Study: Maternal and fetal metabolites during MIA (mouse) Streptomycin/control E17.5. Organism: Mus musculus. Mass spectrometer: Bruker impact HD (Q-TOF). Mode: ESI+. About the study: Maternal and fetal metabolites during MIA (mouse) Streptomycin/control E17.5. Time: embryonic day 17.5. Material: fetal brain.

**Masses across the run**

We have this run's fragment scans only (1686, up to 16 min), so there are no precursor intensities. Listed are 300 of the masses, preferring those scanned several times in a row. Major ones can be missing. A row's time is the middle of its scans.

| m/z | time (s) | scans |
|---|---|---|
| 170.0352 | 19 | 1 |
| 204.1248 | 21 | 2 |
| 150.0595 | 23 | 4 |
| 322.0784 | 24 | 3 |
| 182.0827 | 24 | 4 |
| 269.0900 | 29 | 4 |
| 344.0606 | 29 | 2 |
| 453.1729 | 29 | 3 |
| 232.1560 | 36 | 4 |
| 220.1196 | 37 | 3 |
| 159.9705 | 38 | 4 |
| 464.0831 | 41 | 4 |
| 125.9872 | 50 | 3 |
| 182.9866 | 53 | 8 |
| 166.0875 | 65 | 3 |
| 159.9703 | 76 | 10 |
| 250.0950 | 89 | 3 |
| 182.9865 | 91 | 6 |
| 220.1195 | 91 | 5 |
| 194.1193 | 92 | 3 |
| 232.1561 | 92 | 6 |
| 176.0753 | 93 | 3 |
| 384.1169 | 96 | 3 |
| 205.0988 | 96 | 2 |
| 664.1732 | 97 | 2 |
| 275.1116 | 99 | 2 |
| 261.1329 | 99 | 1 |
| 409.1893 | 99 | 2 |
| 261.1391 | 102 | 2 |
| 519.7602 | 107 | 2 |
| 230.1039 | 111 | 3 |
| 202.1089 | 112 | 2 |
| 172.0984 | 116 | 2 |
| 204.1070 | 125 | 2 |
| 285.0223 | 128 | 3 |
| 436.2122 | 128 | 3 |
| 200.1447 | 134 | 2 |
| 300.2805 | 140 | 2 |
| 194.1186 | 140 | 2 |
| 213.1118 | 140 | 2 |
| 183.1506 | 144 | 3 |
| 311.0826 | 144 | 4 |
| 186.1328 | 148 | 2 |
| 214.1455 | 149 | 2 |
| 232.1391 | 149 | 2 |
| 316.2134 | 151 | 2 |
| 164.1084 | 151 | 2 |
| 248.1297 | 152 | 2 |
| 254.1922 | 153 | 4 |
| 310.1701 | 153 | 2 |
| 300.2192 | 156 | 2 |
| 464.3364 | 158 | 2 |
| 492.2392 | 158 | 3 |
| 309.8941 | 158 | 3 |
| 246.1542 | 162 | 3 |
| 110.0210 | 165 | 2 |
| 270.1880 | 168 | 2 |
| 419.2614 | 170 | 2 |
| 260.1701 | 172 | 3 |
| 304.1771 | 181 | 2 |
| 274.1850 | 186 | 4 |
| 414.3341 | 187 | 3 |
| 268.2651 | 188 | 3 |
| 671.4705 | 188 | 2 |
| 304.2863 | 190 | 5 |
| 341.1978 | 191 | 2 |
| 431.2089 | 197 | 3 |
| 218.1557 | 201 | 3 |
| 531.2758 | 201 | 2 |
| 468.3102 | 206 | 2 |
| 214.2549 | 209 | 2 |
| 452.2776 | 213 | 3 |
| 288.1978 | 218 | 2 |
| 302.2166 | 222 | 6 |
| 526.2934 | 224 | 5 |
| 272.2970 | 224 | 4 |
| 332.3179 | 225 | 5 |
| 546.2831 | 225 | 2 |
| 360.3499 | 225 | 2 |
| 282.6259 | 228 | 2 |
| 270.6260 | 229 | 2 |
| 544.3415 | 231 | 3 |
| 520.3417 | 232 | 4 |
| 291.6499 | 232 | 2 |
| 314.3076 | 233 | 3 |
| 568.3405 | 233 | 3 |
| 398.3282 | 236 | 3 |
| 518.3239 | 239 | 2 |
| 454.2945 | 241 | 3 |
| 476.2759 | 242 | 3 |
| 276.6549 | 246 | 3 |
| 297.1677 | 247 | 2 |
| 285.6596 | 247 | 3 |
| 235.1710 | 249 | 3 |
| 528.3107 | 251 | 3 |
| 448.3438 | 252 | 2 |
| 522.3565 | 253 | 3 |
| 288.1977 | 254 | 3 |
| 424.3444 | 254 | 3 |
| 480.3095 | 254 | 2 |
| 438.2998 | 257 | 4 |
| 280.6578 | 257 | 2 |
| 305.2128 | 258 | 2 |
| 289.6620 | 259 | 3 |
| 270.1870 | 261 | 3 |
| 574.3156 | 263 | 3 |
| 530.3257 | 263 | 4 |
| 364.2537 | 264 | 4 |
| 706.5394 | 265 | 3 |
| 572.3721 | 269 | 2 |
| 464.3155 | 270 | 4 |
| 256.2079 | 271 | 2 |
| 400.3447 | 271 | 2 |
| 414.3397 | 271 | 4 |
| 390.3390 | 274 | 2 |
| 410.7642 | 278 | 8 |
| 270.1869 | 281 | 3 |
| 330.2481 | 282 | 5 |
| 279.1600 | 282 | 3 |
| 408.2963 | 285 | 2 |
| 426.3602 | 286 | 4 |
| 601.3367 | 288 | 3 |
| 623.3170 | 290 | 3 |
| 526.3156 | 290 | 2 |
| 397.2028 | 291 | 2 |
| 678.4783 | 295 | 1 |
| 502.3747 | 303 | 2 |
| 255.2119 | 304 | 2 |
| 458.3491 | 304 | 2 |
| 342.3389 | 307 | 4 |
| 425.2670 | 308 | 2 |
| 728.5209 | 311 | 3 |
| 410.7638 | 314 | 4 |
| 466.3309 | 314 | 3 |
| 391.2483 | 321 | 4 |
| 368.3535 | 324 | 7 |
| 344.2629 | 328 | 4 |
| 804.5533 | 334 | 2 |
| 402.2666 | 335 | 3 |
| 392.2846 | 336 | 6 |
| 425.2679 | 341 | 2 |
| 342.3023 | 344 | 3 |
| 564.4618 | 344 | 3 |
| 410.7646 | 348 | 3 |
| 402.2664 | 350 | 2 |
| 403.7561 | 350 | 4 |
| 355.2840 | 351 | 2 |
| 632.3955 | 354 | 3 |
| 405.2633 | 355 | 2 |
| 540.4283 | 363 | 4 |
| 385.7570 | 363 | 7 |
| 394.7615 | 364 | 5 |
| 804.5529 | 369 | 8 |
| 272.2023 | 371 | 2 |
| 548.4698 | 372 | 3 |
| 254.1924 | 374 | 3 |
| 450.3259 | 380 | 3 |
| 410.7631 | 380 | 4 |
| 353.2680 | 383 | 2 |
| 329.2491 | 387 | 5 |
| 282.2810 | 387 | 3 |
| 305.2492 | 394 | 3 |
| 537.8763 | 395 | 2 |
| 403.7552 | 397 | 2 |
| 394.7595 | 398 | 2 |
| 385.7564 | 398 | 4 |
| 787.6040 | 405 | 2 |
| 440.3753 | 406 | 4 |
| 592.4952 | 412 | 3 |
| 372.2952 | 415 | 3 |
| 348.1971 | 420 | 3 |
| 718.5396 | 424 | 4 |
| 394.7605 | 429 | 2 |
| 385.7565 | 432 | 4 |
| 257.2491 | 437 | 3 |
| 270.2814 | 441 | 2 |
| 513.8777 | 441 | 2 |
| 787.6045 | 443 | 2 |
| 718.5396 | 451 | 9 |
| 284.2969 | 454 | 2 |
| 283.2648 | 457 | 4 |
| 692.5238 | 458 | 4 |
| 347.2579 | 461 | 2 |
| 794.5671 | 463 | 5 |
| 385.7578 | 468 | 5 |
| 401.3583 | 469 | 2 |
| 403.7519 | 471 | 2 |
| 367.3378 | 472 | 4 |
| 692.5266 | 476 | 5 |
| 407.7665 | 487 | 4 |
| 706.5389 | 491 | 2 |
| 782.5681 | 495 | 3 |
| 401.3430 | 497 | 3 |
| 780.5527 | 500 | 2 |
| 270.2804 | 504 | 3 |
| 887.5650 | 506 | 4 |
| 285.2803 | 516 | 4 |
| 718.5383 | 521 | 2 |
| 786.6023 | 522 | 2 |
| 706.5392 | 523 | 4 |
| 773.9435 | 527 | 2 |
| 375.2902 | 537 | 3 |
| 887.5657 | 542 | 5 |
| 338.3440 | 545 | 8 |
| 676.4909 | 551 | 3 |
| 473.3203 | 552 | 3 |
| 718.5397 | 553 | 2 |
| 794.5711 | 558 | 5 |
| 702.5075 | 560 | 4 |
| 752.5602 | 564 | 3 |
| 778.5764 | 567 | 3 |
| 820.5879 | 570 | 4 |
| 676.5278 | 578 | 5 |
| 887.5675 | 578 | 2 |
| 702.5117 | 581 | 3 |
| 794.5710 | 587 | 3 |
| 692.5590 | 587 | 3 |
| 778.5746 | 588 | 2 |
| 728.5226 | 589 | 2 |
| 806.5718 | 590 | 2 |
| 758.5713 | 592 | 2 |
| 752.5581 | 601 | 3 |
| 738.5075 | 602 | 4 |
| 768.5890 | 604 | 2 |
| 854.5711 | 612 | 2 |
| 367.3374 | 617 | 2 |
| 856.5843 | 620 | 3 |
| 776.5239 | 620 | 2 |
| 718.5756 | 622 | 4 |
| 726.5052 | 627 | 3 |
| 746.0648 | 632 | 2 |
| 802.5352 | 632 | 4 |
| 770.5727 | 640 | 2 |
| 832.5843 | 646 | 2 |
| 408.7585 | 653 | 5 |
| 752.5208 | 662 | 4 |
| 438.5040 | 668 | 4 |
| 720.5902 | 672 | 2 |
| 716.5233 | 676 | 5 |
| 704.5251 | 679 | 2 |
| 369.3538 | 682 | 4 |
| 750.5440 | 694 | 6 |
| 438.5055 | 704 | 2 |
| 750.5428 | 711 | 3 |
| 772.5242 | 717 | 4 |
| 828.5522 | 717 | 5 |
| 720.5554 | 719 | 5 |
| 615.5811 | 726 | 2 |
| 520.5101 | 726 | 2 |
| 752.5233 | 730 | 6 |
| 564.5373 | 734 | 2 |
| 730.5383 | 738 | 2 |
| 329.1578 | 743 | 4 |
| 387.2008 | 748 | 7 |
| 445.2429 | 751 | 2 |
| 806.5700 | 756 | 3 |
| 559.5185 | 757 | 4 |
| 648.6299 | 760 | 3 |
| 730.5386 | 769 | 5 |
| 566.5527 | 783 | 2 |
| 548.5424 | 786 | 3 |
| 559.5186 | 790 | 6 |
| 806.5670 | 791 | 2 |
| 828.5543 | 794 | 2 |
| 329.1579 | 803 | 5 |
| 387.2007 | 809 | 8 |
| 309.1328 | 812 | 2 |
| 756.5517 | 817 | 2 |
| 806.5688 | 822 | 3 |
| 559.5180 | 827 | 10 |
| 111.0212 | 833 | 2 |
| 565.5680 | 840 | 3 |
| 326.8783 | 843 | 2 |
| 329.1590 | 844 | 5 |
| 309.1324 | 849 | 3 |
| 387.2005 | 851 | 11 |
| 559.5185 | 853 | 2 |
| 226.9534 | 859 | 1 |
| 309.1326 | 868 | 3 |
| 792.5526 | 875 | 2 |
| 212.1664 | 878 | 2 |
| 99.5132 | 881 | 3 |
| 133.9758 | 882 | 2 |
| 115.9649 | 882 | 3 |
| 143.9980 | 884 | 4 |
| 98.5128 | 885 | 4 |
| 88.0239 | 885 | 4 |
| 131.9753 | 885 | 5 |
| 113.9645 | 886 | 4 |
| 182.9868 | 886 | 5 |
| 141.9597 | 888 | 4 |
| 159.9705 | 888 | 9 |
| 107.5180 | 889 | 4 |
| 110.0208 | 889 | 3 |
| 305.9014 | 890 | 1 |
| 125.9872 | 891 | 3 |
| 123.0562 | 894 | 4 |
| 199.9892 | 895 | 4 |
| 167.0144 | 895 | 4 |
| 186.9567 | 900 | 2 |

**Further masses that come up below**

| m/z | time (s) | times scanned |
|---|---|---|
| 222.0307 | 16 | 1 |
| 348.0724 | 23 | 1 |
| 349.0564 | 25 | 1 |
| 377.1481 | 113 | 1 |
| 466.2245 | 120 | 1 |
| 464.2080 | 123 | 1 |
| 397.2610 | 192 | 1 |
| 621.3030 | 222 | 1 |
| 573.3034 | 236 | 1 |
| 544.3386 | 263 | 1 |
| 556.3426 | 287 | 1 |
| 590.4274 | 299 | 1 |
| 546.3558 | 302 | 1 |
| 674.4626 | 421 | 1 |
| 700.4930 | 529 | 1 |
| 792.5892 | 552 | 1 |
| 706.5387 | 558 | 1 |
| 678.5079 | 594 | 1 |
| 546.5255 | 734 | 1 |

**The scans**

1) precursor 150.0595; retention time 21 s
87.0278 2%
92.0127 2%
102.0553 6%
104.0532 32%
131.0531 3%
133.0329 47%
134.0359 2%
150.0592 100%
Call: [M+H]+ of C5H11NO2S: Methionine, CSCCC(N)C(=O)O. Estimated probability 0.90. Class: Carboxylic acids and derivatives.
Candidates for C5H11NO2S [M+H]+, with the chance of each:
Methionine, CSCCC(N)C(=O)O, p=90%
something else, p=10%
Assigned peaks:
87.0278 C4H7S+
102.0553 C4H8NO2+
104.0532 C4H10NS+
133.0329 C5H9O2S+
150.0592 precursor

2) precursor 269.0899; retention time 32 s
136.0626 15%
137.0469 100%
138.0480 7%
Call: [M+H]+ of C10H12N4O5: Inosine, O=c1nc[nH]c2c1ncn2C1OC(CO)C(O)C1O. Estimated probability 0.91. Class: Purine nucleosides.
Candidates for C10H12N4O5 [M+H]+, with the chance of each:
Inosine, O=c1nc[nH]c2c1ncn2C1OC(CO)C(O)C1O, p=91%
something else, p=9%
Assigned peaks:
136.0626 C4H10NO4+
137.0469 C5H5N4O+ from *n1cnc2c(=O)nc[nH]c21

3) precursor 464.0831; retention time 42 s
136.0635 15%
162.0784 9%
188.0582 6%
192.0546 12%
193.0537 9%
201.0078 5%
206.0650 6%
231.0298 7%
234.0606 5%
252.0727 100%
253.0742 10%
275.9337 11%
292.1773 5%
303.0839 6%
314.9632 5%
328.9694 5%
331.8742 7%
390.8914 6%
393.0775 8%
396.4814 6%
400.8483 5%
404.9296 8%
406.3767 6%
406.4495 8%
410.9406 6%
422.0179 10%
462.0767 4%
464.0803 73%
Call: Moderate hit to 2-[[9-[(2S,3S,4R,5R)-3,4-dihydroxy-5-(phosphonooxymethyl)oxolan-2-yl]purin-6-yl]amino]butanedioic acid, O=C(O)CC(Nc1ncnc2c1ncn2C1OC(COP(=O)(O)O)C(O)C1O)C(=O)O; C14H18N5O11P as [M+H]+. The formula is firmer than the structure. Compound class: Purine nucleotides.

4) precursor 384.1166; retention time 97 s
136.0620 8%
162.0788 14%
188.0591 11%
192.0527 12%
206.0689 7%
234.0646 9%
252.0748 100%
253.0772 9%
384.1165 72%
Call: [M+H]+, C14H17N5O8, O=C(O)CC(Nc1ncnc2c1ncn2C1OC(CO)C(O)C1O)C(=O)O, S-N6-succinyladenosine [level 2]. Compound class: Nucleosides, nucleotides, and analogues / Purine nucleosides.
Assigned peaks:
188.0591 C8H6N5O+
252.0748 C9H10N5O4+ from *n1cnc2c(NC(CC(=O)O)C(=O)O)ncnc21
384.1165 precursor

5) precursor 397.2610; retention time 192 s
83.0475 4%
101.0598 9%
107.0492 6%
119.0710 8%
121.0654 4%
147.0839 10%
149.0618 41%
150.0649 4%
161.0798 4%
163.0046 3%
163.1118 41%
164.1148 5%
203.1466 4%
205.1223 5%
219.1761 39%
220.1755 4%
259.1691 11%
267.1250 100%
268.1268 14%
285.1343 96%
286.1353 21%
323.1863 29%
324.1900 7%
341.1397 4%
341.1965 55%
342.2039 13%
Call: Tentatively CC(C)(C)c1cc(CCC(=O)OCC(CO)(CO)CO)cc(C(C)(C)C)c1O (C22H36O6, [M+H]+). Estimated probability 0.52.
Candidates for C22H36O6 [M+H]+, with the chance of each:
CC(C)(C)c1cc(CCC(=O)OCC(CO)(CO)CO)cc(C(C)(C)C)c1O, p=52%
CC(C)(C)c1cc(CCC(=O)C(O)C(CO)(CO)CO)cc(C(C)(C)C)c1O, p=3%
something else, p=45%
Assigned peaks:
101.0598 C5H9O2+
107.0492 C7H7O+
119.0710 C5H11O3+
121.0654 C8H9O+
149.0618 C9H9O2+
163.1118 C11H15O+
205.1223 C13H17O2+
219.1761 C15H23O+
267.1250 C14H19O5+
285.1343 C14H21O6+
323.1863 C18H27O5+
341.1965 C18H29O6+

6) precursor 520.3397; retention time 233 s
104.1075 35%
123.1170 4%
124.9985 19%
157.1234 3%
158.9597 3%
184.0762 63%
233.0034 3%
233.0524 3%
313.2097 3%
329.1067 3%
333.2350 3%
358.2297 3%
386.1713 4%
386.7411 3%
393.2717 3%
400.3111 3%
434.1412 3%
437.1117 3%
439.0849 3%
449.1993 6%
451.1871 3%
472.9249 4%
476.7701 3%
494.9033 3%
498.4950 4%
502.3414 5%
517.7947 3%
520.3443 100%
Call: Level 3: LPC 18:2 | C26H50NO7P | [M+H]+.
Assigned peaks:
104.1075 C5H14NO+
123.1170 C9H15+
157.1234 C9H17O2+
520.3443 precursor

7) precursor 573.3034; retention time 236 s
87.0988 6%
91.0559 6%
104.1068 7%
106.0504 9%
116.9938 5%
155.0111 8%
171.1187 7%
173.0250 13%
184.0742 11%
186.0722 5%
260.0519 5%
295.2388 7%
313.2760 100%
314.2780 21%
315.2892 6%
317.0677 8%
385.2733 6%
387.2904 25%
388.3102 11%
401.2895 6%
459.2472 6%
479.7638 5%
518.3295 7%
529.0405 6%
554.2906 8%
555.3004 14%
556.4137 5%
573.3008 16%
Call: Probably LPI 16:0, C25H49O12P, as [M+H]+. Estimated probability 0.74.
Assigned peaks:
91.0559 C7H7+
155.0111 C3H8O5P+
171.1187 C13H15+
313.2760 C19H37O3+
315.2892 C19H39O3+
317.0677 C9H18O10P+
385.2733 C18H42O6P+
401.2895 C22H41O6+
555.3004 C25H48O11P+

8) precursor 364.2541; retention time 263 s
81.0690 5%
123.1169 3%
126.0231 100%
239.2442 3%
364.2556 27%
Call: Formula C18H37NO4S, ion [M+H]+. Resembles Tau-C16:0 (CCCCCCCCCCCCCCCC(=O)NCCS(=O)(=O)O) but not peak for peak; possibly an isomer. Chain isomers are possible. Belongs to Lipids and lipid-like molecules / Fatty Acyls.
Assigned peaks:
81.0690 C6H9+
123.1169 C9H15+
126.0231 C2H8NO3S+
364.2556 precursor

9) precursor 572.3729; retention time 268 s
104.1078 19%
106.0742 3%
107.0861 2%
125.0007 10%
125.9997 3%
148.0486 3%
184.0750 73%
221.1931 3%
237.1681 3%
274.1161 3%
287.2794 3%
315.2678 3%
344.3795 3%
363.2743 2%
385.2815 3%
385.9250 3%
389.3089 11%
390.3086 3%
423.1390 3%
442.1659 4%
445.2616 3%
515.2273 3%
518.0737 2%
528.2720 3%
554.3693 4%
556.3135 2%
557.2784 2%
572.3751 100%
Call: Level 3: LPC 22:4 | C30H54NO7P | [M+H]+.
Assigned peaks:
104.1078 C5H14NO+
125.0007 C2H6O4P+
184.0750 C5H15NO4P+
315.2678 C22H35O+
389.3089 C25H41O3+
554.3693 C30H53NO6P+
572.3751 precursor

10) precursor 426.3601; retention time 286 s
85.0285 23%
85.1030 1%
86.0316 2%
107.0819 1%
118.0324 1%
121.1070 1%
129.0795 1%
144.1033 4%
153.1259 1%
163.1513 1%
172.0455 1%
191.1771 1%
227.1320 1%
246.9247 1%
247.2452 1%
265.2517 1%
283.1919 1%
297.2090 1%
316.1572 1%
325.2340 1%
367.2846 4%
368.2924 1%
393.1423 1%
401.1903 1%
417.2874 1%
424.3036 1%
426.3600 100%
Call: Lipid: CAR 18:1 (C25H47NO4, [M+H]+).
Assigned peaks:
85.0285 C4H5O2+
144.1033 C7H14NO2+
247.2452 C18H31+
367.2846 C22H39O4+
426.3600 precursor

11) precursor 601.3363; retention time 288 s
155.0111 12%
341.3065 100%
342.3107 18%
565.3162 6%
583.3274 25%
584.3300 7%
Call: Lipid LPI 18:0 (C27H53O12P, [M+H]+); chains and positions are not fixed. Estimated probability 0.94.
Assigned peaks:
155.0111 C3H8O5P+
341.3065 C21H41O3+
565.3162 C27H50O10P+
583.3274 C27H52O11P+

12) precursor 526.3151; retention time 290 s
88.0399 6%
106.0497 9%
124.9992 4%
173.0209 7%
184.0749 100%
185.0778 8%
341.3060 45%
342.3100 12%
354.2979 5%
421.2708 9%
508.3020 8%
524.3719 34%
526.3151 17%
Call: Lipid LPS 18:0 (C24H48NO9P, [M+H]+); chains and positions are not fixed. Estimated probability 0.92.
Assigned peaks:
88.0399 C3H6NO2+
106.0497 C3H8NO3+
173.0209 C3H10O6P+
184.0749 C5H15NO4P+
341.3060 C21H41O3+
526.3151 precursor

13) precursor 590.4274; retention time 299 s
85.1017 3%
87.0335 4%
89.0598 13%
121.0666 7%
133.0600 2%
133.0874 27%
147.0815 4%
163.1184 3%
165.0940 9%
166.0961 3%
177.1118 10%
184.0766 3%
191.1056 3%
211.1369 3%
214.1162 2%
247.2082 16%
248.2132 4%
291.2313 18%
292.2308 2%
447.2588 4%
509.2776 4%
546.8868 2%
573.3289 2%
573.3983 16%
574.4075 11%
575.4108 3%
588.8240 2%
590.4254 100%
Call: Tentatively CCCCCCCCCc1ccc(OCCOCCOCCOCCOCCOCCOCCOCCO)cc1 or a related isomer (C31H56O9, [M+NH4]+). Estimated probability 0.52. Class: Benzene and substituted derivatives.
Candidates for C31H56O9 [M+NH4]+, with the chance of each:
CCCCCCC(C)(C)c1ccc(OCCOCCOCCOCCOCCOCCOCCOCCO)cc1, p=19%
CCCCCCCCCc1ccc(OCCOCCOCCOCCOCCOCCOCCOCCO)cc1, p=19%
something else, p=62%
Assigned peaks:
85.1017 C6H13+
121.0666 C8H9O+
147.0815 C10H11O+
184.0766 C12H10NO+
247.2082 C17H27O+
291.2313 C19H31O2+
292.2308 C18H30NO2+
447.2588 C22H39O9+
590.4254 precursor

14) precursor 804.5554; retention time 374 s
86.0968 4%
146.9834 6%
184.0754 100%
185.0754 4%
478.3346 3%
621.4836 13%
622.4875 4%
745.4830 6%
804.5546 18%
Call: Lipid PC 38:7 (C46H78NO8P, [M+H]+); chains and positions are not fixed. Estimated probability 0.93.
Assigned peaks:
745.4830 C43H70O8P+
804.5546 precursor

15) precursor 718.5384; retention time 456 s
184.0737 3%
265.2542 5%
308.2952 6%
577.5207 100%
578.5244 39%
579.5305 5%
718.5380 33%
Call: PE 34:1, C39H76NO8P, [M+H]+; phosphatidylethanolamine by its class-specific fragments.
Assigned peaks:
265.2542 C18H33O+
308.2952 C20H38NO+
577.5207 C37H69O4+
718.5380 precursor

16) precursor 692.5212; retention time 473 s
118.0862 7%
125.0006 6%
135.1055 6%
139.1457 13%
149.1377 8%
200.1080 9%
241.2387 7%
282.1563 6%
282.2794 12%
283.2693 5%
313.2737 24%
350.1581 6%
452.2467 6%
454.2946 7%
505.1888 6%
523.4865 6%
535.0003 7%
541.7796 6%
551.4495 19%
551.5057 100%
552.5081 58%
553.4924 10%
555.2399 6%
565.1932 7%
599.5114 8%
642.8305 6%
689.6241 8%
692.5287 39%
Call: Fragments are those of a phosphatidylethanolamine. Mass fits PE 32:0, C37H74NO8P, as [M+H]+.
Assigned peaks:
118.0862 C5H12NO2+
282.2794 C18H36NO+
313.2737 C19H37O3+
452.2467 C20H39NO8P+
454.2946 C21H45NO7P+
551.4495 C30H64O6P+
551.5057 C35H67O4+
692.5287 precursor

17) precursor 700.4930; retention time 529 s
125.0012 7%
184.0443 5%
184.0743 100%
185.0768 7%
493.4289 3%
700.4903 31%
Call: Fragments are those of a phosphatidylcholine. Mass fits PC 30:3, C38H70NO8P, as [M+H]+.
Assigned peaks:
125.0012 C2H6O4P+
184.0743 C5H15NO4P+
700.4903 precursor

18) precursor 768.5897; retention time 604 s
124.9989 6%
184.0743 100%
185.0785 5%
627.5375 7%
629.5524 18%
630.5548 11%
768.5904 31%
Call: [M+H]+ of PC O-36:4, C44H82NO7P (rule-based lipid annotation).
Assigned peaks:
184.0743 C5H15NO4P+
627.5375 C41H71O4+
768.5904 precursor

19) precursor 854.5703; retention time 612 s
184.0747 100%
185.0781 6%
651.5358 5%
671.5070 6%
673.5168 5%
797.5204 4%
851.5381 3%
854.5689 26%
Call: Fragments are those of a phosphatidylcholine. Mass fits PC 42:10, C50H80NO8P, as [M+H]+.
Assigned peaks:
184.0747 C5H15NO4P+
854.5689 precursor

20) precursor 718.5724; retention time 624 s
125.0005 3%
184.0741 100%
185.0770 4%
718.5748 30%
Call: ether phosphatidylcholine; PC O-32:1; C40H80NO7P; [M+H]+.
Assigned peaks:
184.0741 C5H15NO4P+
718.5748 precursor

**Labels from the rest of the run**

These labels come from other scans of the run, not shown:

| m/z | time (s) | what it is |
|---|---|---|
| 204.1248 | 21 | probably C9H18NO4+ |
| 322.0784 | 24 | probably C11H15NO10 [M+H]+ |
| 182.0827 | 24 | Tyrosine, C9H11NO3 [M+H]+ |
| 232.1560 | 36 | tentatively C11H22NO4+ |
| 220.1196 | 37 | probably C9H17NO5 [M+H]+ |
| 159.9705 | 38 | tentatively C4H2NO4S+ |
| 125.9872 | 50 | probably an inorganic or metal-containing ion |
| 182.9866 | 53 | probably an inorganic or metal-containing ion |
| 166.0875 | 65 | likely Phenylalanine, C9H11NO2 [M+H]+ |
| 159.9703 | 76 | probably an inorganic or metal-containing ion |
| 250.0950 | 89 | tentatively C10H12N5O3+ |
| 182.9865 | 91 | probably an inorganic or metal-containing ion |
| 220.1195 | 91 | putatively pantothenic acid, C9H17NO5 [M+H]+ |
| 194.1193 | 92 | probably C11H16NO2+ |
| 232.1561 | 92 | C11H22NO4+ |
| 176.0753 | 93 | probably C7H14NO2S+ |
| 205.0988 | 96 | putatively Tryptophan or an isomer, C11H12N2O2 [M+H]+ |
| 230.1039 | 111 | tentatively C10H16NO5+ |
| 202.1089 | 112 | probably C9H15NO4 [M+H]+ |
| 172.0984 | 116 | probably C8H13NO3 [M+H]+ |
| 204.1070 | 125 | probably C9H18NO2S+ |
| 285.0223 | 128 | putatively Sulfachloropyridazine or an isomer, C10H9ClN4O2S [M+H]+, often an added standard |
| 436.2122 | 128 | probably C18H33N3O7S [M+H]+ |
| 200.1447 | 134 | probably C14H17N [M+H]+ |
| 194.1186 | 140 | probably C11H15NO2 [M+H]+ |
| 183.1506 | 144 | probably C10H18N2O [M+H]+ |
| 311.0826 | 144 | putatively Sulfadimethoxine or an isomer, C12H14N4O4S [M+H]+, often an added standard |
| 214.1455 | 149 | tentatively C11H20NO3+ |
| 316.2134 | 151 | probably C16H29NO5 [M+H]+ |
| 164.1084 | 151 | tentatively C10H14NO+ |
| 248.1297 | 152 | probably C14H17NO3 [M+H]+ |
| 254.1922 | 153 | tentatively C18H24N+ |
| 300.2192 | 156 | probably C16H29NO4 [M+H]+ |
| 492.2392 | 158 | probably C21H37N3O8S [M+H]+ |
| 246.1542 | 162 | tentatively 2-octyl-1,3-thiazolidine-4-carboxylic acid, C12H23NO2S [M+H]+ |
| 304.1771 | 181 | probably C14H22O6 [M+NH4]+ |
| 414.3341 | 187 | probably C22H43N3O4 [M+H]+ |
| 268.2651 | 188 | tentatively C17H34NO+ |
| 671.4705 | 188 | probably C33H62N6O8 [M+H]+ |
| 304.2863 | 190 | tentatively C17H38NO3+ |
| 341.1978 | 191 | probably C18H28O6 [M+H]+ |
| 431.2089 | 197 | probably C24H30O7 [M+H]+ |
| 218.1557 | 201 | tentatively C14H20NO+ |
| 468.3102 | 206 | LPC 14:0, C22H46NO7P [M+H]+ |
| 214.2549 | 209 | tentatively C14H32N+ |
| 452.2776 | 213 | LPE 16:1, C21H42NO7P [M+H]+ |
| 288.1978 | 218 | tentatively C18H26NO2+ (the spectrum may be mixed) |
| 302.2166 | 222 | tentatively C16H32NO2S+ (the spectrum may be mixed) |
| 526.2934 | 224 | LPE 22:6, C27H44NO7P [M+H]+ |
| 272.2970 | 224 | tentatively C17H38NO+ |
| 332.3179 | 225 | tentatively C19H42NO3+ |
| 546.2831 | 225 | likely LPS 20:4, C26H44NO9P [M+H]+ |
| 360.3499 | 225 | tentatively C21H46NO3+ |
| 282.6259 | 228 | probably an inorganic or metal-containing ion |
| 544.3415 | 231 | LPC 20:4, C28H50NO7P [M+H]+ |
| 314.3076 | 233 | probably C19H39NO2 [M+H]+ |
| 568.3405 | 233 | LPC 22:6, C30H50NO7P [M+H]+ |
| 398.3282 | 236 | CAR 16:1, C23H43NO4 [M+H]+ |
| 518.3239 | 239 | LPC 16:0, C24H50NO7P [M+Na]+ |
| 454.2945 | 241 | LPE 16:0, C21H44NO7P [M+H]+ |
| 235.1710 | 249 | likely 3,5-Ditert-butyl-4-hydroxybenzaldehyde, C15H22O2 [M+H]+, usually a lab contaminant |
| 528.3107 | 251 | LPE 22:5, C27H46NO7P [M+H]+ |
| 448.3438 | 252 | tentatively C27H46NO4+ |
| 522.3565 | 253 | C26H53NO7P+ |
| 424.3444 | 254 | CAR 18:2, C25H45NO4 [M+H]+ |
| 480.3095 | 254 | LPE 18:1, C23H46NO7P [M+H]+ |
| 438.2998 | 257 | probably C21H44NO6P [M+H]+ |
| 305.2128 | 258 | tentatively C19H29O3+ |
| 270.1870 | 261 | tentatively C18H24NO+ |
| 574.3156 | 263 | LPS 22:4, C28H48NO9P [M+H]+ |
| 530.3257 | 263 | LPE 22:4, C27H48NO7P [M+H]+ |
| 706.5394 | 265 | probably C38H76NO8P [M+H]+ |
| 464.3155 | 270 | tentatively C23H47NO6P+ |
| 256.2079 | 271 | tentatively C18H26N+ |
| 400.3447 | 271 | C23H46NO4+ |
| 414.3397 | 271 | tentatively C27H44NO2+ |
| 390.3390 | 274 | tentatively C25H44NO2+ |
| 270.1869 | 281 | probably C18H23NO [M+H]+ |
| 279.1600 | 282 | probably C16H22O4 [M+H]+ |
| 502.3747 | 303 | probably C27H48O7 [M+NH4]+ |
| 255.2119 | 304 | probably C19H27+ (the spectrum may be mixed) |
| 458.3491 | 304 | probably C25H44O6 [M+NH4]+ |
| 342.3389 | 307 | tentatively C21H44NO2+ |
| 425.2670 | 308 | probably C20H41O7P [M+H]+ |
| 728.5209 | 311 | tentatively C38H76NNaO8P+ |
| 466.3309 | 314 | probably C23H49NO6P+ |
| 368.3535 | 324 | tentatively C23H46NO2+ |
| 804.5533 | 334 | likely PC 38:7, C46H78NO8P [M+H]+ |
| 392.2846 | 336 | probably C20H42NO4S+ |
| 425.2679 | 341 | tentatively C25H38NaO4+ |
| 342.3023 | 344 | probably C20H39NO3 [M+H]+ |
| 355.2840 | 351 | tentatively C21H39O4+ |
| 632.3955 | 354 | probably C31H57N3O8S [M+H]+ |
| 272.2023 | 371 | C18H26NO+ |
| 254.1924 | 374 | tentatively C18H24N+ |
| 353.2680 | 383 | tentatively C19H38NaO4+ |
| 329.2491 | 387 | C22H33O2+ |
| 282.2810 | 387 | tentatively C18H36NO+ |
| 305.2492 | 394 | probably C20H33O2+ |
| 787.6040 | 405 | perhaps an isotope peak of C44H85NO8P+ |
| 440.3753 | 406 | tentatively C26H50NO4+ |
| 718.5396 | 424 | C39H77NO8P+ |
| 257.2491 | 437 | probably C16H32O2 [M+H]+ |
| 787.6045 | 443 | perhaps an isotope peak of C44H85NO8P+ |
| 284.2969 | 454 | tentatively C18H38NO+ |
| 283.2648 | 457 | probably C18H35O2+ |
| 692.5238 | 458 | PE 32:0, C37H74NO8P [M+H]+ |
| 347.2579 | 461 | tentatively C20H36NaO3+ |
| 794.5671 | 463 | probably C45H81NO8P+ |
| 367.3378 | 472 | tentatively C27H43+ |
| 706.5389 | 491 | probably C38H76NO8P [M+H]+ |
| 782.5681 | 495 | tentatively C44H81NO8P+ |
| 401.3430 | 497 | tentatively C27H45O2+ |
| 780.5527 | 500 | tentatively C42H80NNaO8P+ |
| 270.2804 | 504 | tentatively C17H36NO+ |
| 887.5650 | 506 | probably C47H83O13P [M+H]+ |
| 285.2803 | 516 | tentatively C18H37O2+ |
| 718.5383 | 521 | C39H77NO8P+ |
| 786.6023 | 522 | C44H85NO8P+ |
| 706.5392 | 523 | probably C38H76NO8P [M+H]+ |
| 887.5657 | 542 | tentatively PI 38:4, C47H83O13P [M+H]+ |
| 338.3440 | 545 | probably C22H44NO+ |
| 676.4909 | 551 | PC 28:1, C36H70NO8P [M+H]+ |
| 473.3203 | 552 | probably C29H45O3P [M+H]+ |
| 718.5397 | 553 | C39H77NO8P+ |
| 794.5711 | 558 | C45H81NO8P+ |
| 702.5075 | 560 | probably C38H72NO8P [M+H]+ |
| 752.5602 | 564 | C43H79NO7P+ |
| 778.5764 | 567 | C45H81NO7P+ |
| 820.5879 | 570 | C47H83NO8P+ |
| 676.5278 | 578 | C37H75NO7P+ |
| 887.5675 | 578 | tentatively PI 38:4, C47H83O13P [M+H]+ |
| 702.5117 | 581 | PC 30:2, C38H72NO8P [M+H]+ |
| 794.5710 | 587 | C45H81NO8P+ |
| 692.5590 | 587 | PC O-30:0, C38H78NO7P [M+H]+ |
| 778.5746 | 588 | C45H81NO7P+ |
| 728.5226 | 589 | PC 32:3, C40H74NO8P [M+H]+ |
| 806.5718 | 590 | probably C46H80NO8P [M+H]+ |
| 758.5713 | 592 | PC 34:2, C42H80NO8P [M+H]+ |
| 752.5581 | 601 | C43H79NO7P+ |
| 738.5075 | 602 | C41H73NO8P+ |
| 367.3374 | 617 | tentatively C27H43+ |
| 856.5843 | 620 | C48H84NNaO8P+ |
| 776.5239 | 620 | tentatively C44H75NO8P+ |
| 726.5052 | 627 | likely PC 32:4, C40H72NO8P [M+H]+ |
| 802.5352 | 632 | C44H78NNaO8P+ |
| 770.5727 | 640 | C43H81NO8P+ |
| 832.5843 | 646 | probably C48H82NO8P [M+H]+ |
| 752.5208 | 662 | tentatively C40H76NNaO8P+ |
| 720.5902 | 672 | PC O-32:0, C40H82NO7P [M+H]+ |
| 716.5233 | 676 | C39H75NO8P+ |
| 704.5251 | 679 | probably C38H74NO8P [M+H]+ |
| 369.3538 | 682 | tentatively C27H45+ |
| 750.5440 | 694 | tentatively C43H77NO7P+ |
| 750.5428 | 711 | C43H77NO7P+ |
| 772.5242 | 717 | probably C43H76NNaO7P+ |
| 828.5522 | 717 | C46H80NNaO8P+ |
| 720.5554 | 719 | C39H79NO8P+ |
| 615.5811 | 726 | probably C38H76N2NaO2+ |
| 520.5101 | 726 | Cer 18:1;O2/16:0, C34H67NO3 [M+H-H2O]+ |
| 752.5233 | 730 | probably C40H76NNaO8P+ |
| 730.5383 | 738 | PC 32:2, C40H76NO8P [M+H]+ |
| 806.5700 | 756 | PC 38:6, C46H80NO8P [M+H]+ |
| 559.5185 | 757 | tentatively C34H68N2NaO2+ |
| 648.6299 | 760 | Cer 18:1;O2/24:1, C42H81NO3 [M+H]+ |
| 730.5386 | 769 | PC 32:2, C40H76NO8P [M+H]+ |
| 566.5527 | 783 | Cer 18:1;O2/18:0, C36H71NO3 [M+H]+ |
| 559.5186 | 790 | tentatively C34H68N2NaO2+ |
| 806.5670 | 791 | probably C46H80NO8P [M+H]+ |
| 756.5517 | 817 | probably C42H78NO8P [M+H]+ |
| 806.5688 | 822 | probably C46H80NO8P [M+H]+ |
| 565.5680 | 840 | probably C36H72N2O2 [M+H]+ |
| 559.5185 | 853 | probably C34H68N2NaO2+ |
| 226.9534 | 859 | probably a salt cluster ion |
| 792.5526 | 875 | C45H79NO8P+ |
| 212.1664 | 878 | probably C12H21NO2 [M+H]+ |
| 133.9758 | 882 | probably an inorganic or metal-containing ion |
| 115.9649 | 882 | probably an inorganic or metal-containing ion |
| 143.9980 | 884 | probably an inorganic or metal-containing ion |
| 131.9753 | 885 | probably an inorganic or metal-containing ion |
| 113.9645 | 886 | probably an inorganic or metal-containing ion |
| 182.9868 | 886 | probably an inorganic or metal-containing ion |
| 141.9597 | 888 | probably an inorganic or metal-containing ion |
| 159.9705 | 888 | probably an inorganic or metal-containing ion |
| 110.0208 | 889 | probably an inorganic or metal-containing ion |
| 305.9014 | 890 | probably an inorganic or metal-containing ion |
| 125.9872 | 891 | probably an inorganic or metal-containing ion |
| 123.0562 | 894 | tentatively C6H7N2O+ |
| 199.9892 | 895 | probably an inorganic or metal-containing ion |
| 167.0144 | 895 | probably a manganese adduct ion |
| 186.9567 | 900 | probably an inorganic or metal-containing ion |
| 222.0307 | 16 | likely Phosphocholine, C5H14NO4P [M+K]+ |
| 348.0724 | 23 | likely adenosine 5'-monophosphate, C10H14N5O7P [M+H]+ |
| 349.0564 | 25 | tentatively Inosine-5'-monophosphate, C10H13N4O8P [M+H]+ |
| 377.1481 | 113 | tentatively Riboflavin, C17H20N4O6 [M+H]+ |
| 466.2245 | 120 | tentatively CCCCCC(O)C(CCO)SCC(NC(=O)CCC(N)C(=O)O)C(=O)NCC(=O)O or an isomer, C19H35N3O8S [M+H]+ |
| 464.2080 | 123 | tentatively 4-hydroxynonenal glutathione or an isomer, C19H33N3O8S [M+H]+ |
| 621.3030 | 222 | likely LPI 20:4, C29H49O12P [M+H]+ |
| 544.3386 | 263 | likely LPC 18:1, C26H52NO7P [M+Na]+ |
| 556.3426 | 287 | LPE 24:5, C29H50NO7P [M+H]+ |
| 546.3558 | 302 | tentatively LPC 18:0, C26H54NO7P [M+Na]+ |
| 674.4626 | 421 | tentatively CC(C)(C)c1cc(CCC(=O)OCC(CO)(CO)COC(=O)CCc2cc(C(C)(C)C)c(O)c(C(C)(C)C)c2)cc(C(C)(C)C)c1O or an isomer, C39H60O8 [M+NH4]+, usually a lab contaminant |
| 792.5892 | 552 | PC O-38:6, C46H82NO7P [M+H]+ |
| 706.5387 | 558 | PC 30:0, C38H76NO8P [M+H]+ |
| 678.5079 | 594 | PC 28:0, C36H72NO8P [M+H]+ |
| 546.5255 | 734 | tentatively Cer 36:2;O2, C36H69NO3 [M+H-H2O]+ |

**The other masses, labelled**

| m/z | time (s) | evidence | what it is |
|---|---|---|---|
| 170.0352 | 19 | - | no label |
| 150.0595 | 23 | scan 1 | Methionine, C5H11NO2S [M+H]+ |
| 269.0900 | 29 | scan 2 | Inosine, C10H12N4O5 [M+H]+ |
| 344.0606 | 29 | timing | probably [M+Na]+ of the molecule that gives 322.0784 (C11H15NO10) |
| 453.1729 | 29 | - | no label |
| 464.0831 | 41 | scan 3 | tentatively 2-[[9-[(2S,3S,4R,5R)-3,4-dihydroxy-5-(phosphonooxymethyl)oxolan-2-yl]purin-6-yl]amino]butanedioic acid or an isomer, C14H18N5O11P [M+H]+ |
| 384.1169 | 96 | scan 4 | putatively S-N6-succinyladenosine, C14H17N5O8 [M+H]+ |
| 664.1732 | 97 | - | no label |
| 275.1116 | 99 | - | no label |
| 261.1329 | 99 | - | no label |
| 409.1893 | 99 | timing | probably [2M+H]+ of the molecule that gives 205.0988 (putatively Tryptophan or an isomer) |
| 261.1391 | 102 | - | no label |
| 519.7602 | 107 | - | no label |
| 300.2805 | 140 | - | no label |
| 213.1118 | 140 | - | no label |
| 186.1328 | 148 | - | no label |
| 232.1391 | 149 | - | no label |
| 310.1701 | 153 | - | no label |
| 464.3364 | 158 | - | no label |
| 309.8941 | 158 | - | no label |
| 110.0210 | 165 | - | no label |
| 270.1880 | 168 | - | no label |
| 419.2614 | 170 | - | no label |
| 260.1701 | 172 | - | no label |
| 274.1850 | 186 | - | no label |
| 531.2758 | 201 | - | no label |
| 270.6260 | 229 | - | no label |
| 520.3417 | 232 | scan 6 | LPC 18:2, C26H50NO7P [M+H]+ |
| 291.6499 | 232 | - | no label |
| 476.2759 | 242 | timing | probably [M+Na]+ of the molecule that gives 454.2945 (LPE 16:0) |
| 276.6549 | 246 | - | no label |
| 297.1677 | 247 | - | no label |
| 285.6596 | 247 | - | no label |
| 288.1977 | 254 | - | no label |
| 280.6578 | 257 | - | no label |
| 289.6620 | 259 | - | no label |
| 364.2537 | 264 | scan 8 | tentatively Tau-C16:0 or an isomer, C18H37NO4S [M+H]+ |
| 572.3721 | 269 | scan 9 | LPC 22:4, C30H54NO7P [M+H]+ |
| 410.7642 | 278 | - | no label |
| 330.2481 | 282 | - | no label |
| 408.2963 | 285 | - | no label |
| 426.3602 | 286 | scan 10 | CAR 18:1, C25H47NO4 [M+H]+ |
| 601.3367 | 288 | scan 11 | LPI 18:0, C27H53O12P [M+H]+ |
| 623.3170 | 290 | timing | probably [M+Na]+ of the molecule that gives 601.3367 (LPI 18:0) |
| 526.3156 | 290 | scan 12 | LPS 18:0, C24H48NO9P [M+H]+ |
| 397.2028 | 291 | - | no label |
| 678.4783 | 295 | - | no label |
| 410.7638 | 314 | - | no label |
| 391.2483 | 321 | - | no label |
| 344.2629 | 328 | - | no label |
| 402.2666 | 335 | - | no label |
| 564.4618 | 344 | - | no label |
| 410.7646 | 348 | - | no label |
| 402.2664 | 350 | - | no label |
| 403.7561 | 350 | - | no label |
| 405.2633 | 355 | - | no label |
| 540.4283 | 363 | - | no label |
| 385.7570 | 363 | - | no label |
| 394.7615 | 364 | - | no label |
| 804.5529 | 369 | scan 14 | PC 38:7, C46H78NO8P [M+H]+ |
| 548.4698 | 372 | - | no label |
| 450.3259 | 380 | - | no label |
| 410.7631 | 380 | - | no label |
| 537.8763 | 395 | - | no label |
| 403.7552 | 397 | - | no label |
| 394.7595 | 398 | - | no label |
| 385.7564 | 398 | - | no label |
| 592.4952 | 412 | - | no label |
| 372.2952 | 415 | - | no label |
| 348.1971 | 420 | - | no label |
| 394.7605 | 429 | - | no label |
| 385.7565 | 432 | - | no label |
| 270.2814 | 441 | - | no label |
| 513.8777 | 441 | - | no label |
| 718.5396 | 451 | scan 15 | PE 34:1, C39H76NO8P [M+H]+ |
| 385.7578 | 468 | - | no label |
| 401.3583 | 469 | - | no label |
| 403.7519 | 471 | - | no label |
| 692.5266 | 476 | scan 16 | PE 32:0, C37H74NO8P [M+H]+ |
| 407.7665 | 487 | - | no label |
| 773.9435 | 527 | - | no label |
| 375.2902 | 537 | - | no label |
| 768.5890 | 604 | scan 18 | PC O-36:4, C44H82NO7P [M+H]+ |
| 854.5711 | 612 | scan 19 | PC 42:10, C50H80NO8P [M+H]+ |
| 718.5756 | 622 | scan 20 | PC O-32:1, C40H80NO7P [M+H]+ |
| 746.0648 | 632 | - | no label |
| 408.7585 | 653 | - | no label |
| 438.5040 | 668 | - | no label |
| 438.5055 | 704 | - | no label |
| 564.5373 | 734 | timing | probably [M+H]+ of the molecule that gives 546.5255 (tentatively Cer 36:2;O2) |
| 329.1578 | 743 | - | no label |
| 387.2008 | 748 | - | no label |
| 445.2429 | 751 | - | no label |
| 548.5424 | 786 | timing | probably [M+H-H2O]+ of the molecule that gives 566.5527 (Cer 18:1;O2/18:0) |
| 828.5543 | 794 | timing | probably [M+Na]+ of the molecule that gives 806.5670 (C46H80NO8P) |
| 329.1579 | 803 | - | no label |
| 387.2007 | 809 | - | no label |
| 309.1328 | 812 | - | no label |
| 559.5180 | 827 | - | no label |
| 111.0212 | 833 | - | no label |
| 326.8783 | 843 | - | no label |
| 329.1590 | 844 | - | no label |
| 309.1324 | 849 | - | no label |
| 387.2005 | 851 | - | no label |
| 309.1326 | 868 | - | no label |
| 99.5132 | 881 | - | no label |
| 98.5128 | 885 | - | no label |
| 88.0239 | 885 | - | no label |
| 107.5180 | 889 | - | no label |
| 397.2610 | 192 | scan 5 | tentatively CC(C)(C)c1cc(CCC(=O)OCC(CO)(CO)CO)cc(C(C)(C)C)c1O, C22H36O6 [M+H]+, usually a lab contaminant |
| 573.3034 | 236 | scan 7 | likely LPI 16:0, C25H49O12P [M+H]+ |
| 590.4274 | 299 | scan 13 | tentatively CCCCCCCCCc1ccc(OCCOCCOCCOCCOCCOCCOCCOCCO)cc1 or an isomer, C31H56O9 [M+NH4]+, usually a lab contaminant |
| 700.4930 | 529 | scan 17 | PC 30:3, C38H70NO8P [M+H]+ |

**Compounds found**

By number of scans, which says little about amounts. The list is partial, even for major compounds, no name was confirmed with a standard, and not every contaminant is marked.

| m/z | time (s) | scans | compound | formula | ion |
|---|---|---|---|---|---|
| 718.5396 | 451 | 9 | PE 34:1 | C39H76NO8P | [M+H]+ |
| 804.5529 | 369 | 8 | PC 38:7 | C46H78NO8P | [M+H]+ |
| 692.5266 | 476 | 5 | PE 32:0 | C37H74NO8P | [M+H]+ |
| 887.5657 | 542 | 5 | tentatively PI 38:4 | C47H83O13P | [M+H]+ |
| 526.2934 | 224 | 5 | LPE 22:6 | C27H44NO7P | [M+H]+ |
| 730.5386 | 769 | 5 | PC 32:2 | C40H76NO8P | [M+H]+ |
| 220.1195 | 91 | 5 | putatively pantothenic acid | C9H17NO5 | [M+H]+ |
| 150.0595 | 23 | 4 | Methionine | C5H11NO2S | [M+H]+ |
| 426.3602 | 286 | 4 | CAR 18:1 | C25H47NO4 | [M+H]+ |
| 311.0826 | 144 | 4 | putatively Sulfadimethoxine or an isomer, often an added standard | C12H14N4O4S | [M+H]+ |
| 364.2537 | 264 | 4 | tentatively Tau-C16:0 or an isomer | C18H37NO4S | [M+H]+ |
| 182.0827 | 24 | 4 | Tyrosine | C9H11NO3 | [M+H]+ |
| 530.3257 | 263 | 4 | LPE 22:4 | C27H48NO7P | [M+H]+ |
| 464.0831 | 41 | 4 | tentatively 2-[[9-[(2S,3S,4R,5R)-3,4-dihydroxy-5-(phosphonooxymethyl)oxolan-2-yl]purin-6-yl]amino]butanedioic acid or an isomer | C14H18N5O11P | [M+H]+ |
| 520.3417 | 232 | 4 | LPC 18:2 | C26H50NO7P | [M+H]+ |
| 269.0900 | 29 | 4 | Inosine | C10H12N4O5 | [M+H]+ |
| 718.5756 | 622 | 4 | PC O-32:1 | C40H80NO7P | [M+H]+ |
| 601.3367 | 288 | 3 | LPI 18:0 | C27H53O12P | [M+H]+ |
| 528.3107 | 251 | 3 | LPE 22:5 | C27H46NO7P | [M+H]+ |
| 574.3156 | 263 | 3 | LPS 22:4 | C28H48NO9P | [M+H]+ |
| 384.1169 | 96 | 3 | putatively S-N6-succinyladenosine | C14H17N5O8 | [M+H]+ |
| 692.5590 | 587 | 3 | PC O-30:0 | C38H78NO7P | [M+H]+ |
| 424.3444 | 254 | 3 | CAR 18:2 | C25H45NO4 | [M+H]+ |
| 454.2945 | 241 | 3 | LPE 16:0 | C21H44NO7P | [M+H]+ |
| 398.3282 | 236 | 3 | CAR 16:1 | C23H43NO4 | [M+H]+ |
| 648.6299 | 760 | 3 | Cer 18:1;O2/24:1 | C42H81NO3 | [M+H]+ |
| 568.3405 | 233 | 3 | LPC 22:6 | C30H50NO7P | [M+H]+ |
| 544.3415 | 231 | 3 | LPC 20:4 | C28H50NO7P | [M+H]+ |
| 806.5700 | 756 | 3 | PC 38:6 | C46H80NO8P | [M+H]+ |
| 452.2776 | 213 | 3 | LPE 16:1 | C21H42NO7P | [M+H]+ |
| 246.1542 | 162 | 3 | tentatively 2-octyl-1,3-thiazolidine-4-carboxylic acid | C12H23NO2S | [M+H]+ |
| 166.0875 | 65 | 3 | likely Phenylalanine | C9H11NO2 | [M+H]+ |
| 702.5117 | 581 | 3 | PC 30:2 | C38H72NO8P | [M+H]+ |
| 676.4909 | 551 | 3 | PC 28:1 | C36H70NO8P | [M+H]+ |
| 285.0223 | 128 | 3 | putatively Sulfachloropyridazine or an isomer, often an added standard | C10H9ClN4O2S | [M+H]+ |
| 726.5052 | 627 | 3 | likely PC 32:4 | C40H72NO8P | [M+H]+ |
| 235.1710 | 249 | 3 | likely 3,5-Ditert-butyl-4-hydroxybenzaldehyde, usually a lab contaminant | C15H22O2 | [M+H]+ |
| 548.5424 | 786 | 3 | Cer 18:1;O2/18:0 | C36H71NO3 | probably [M+H-H2O]+ |
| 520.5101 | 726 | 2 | Cer 18:1;O2/16:0 | C34H67NO3 | [M+H-H2O]+ |
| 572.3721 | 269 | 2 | LPC 22:4 | C30H54NO7P | [M+H]+ |
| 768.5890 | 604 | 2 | PC O-36:4 | C44H82NO7P | [M+H]+ |
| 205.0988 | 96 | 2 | putatively Tryptophan or an isomer | C11H12N2O2 | [M+H]+ |
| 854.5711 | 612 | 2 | PC 42:10 | C50H80NO8P | [M+H]+ |
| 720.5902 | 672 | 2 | PC O-32:0 | C40H82NO7P | [M+H]+ |
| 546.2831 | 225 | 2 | likely LPS 20:4 | C26H44NO9P | [M+H]+ |
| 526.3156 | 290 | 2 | LPS 18:0 | C24H48NO9P | [M+H]+ |
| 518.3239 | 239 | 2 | LPC 16:0 | C24H50NO7P | [M+Na]+ |
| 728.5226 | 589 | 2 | PC 32:3 | C40H74NO8P | [M+H]+ |
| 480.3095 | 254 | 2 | LPE 18:1 | C23H46NO7P | [M+H]+ |
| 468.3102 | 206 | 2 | LPC 14:0 | C22H46NO7P | [M+H]+ |
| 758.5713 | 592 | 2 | PC 34:2 | C42H80NO8P | [M+H]+ |
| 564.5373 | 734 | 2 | tentatively Cer 36:2;O2 | C36H69NO3 | probably [M+H]+ |
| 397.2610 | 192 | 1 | tentatively CC(C)(C)c1cc(CCC(=O)OCC(CO)(CO)CO)cc(C(C)(C)C)c1O, usually a lab contaminant | C22H36O6 | [M+H]+ |
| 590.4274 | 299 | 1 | tentatively CCCCCCCCCc1ccc(OCCOCCOCCOCCOCCOCCOCCOCCO)cc1 or an isomer, usually a lab contaminant | C31H56O9 | [M+NH4]+ |
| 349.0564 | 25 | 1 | tentatively Inosine-5'-monophosphate | C10H13N4O8P | [M+H]+ |
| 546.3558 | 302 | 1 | tentatively LPC 18:0 | C26H54NO7P | [M+Na]+ |
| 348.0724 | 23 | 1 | likely adenosine 5'-monophosphate | C10H14N5O7P | [M+H]+ |
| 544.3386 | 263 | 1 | likely LPC 18:1 | C26H52NO7P | [M+Na]+ |
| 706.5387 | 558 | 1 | PC 30:0 | C38H76NO8P | [M+H]+ |
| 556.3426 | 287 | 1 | LPE 24:5 | C29H50NO7P | [M+H]+ |
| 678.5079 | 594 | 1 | PC 28:0 | C36H72NO8P | [M+H]+ |
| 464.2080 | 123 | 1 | tentatively 4-hydroxynonenal glutathione or an isomer | C19H33N3O8S | [M+H]+ |
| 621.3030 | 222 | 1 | likely LPI 20:4 | C29H49O12P | [M+H]+ |
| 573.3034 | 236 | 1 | likely LPI 16:0 | C25H49O12P | [M+H]+ |
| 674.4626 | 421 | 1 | tentatively CC(C)(C)c1cc(CCC(=O)OCC(CO)(CO)COC(=O)CCc2cc(C(C)(C)C)c(O)c(C(C)(C)C)c2)cc(C(C)(C)C)c1O or an isomer, usually a lab contaminant | C39H60O8 | [M+NH4]+ |
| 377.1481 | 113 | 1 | tentatively Riboflavin | C17H20N4O6 | [M+H]+ |
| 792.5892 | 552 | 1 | PC O-38:6 | C46H82NO7P | [M+H]+ |
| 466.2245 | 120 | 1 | tentatively CCCCCC(O)C(CCO)SCC(NC(=O)CCC(N)C(=O)O)C(=O)NCC(=O)O or an isomer | C19H35N3O8S | [M+H]+ |
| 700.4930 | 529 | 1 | PC 30:3 | C38H70NO8P | [M+H]+ |
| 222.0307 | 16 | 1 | likely Phosphocholine | C5H14NO4P | [M+K]+ |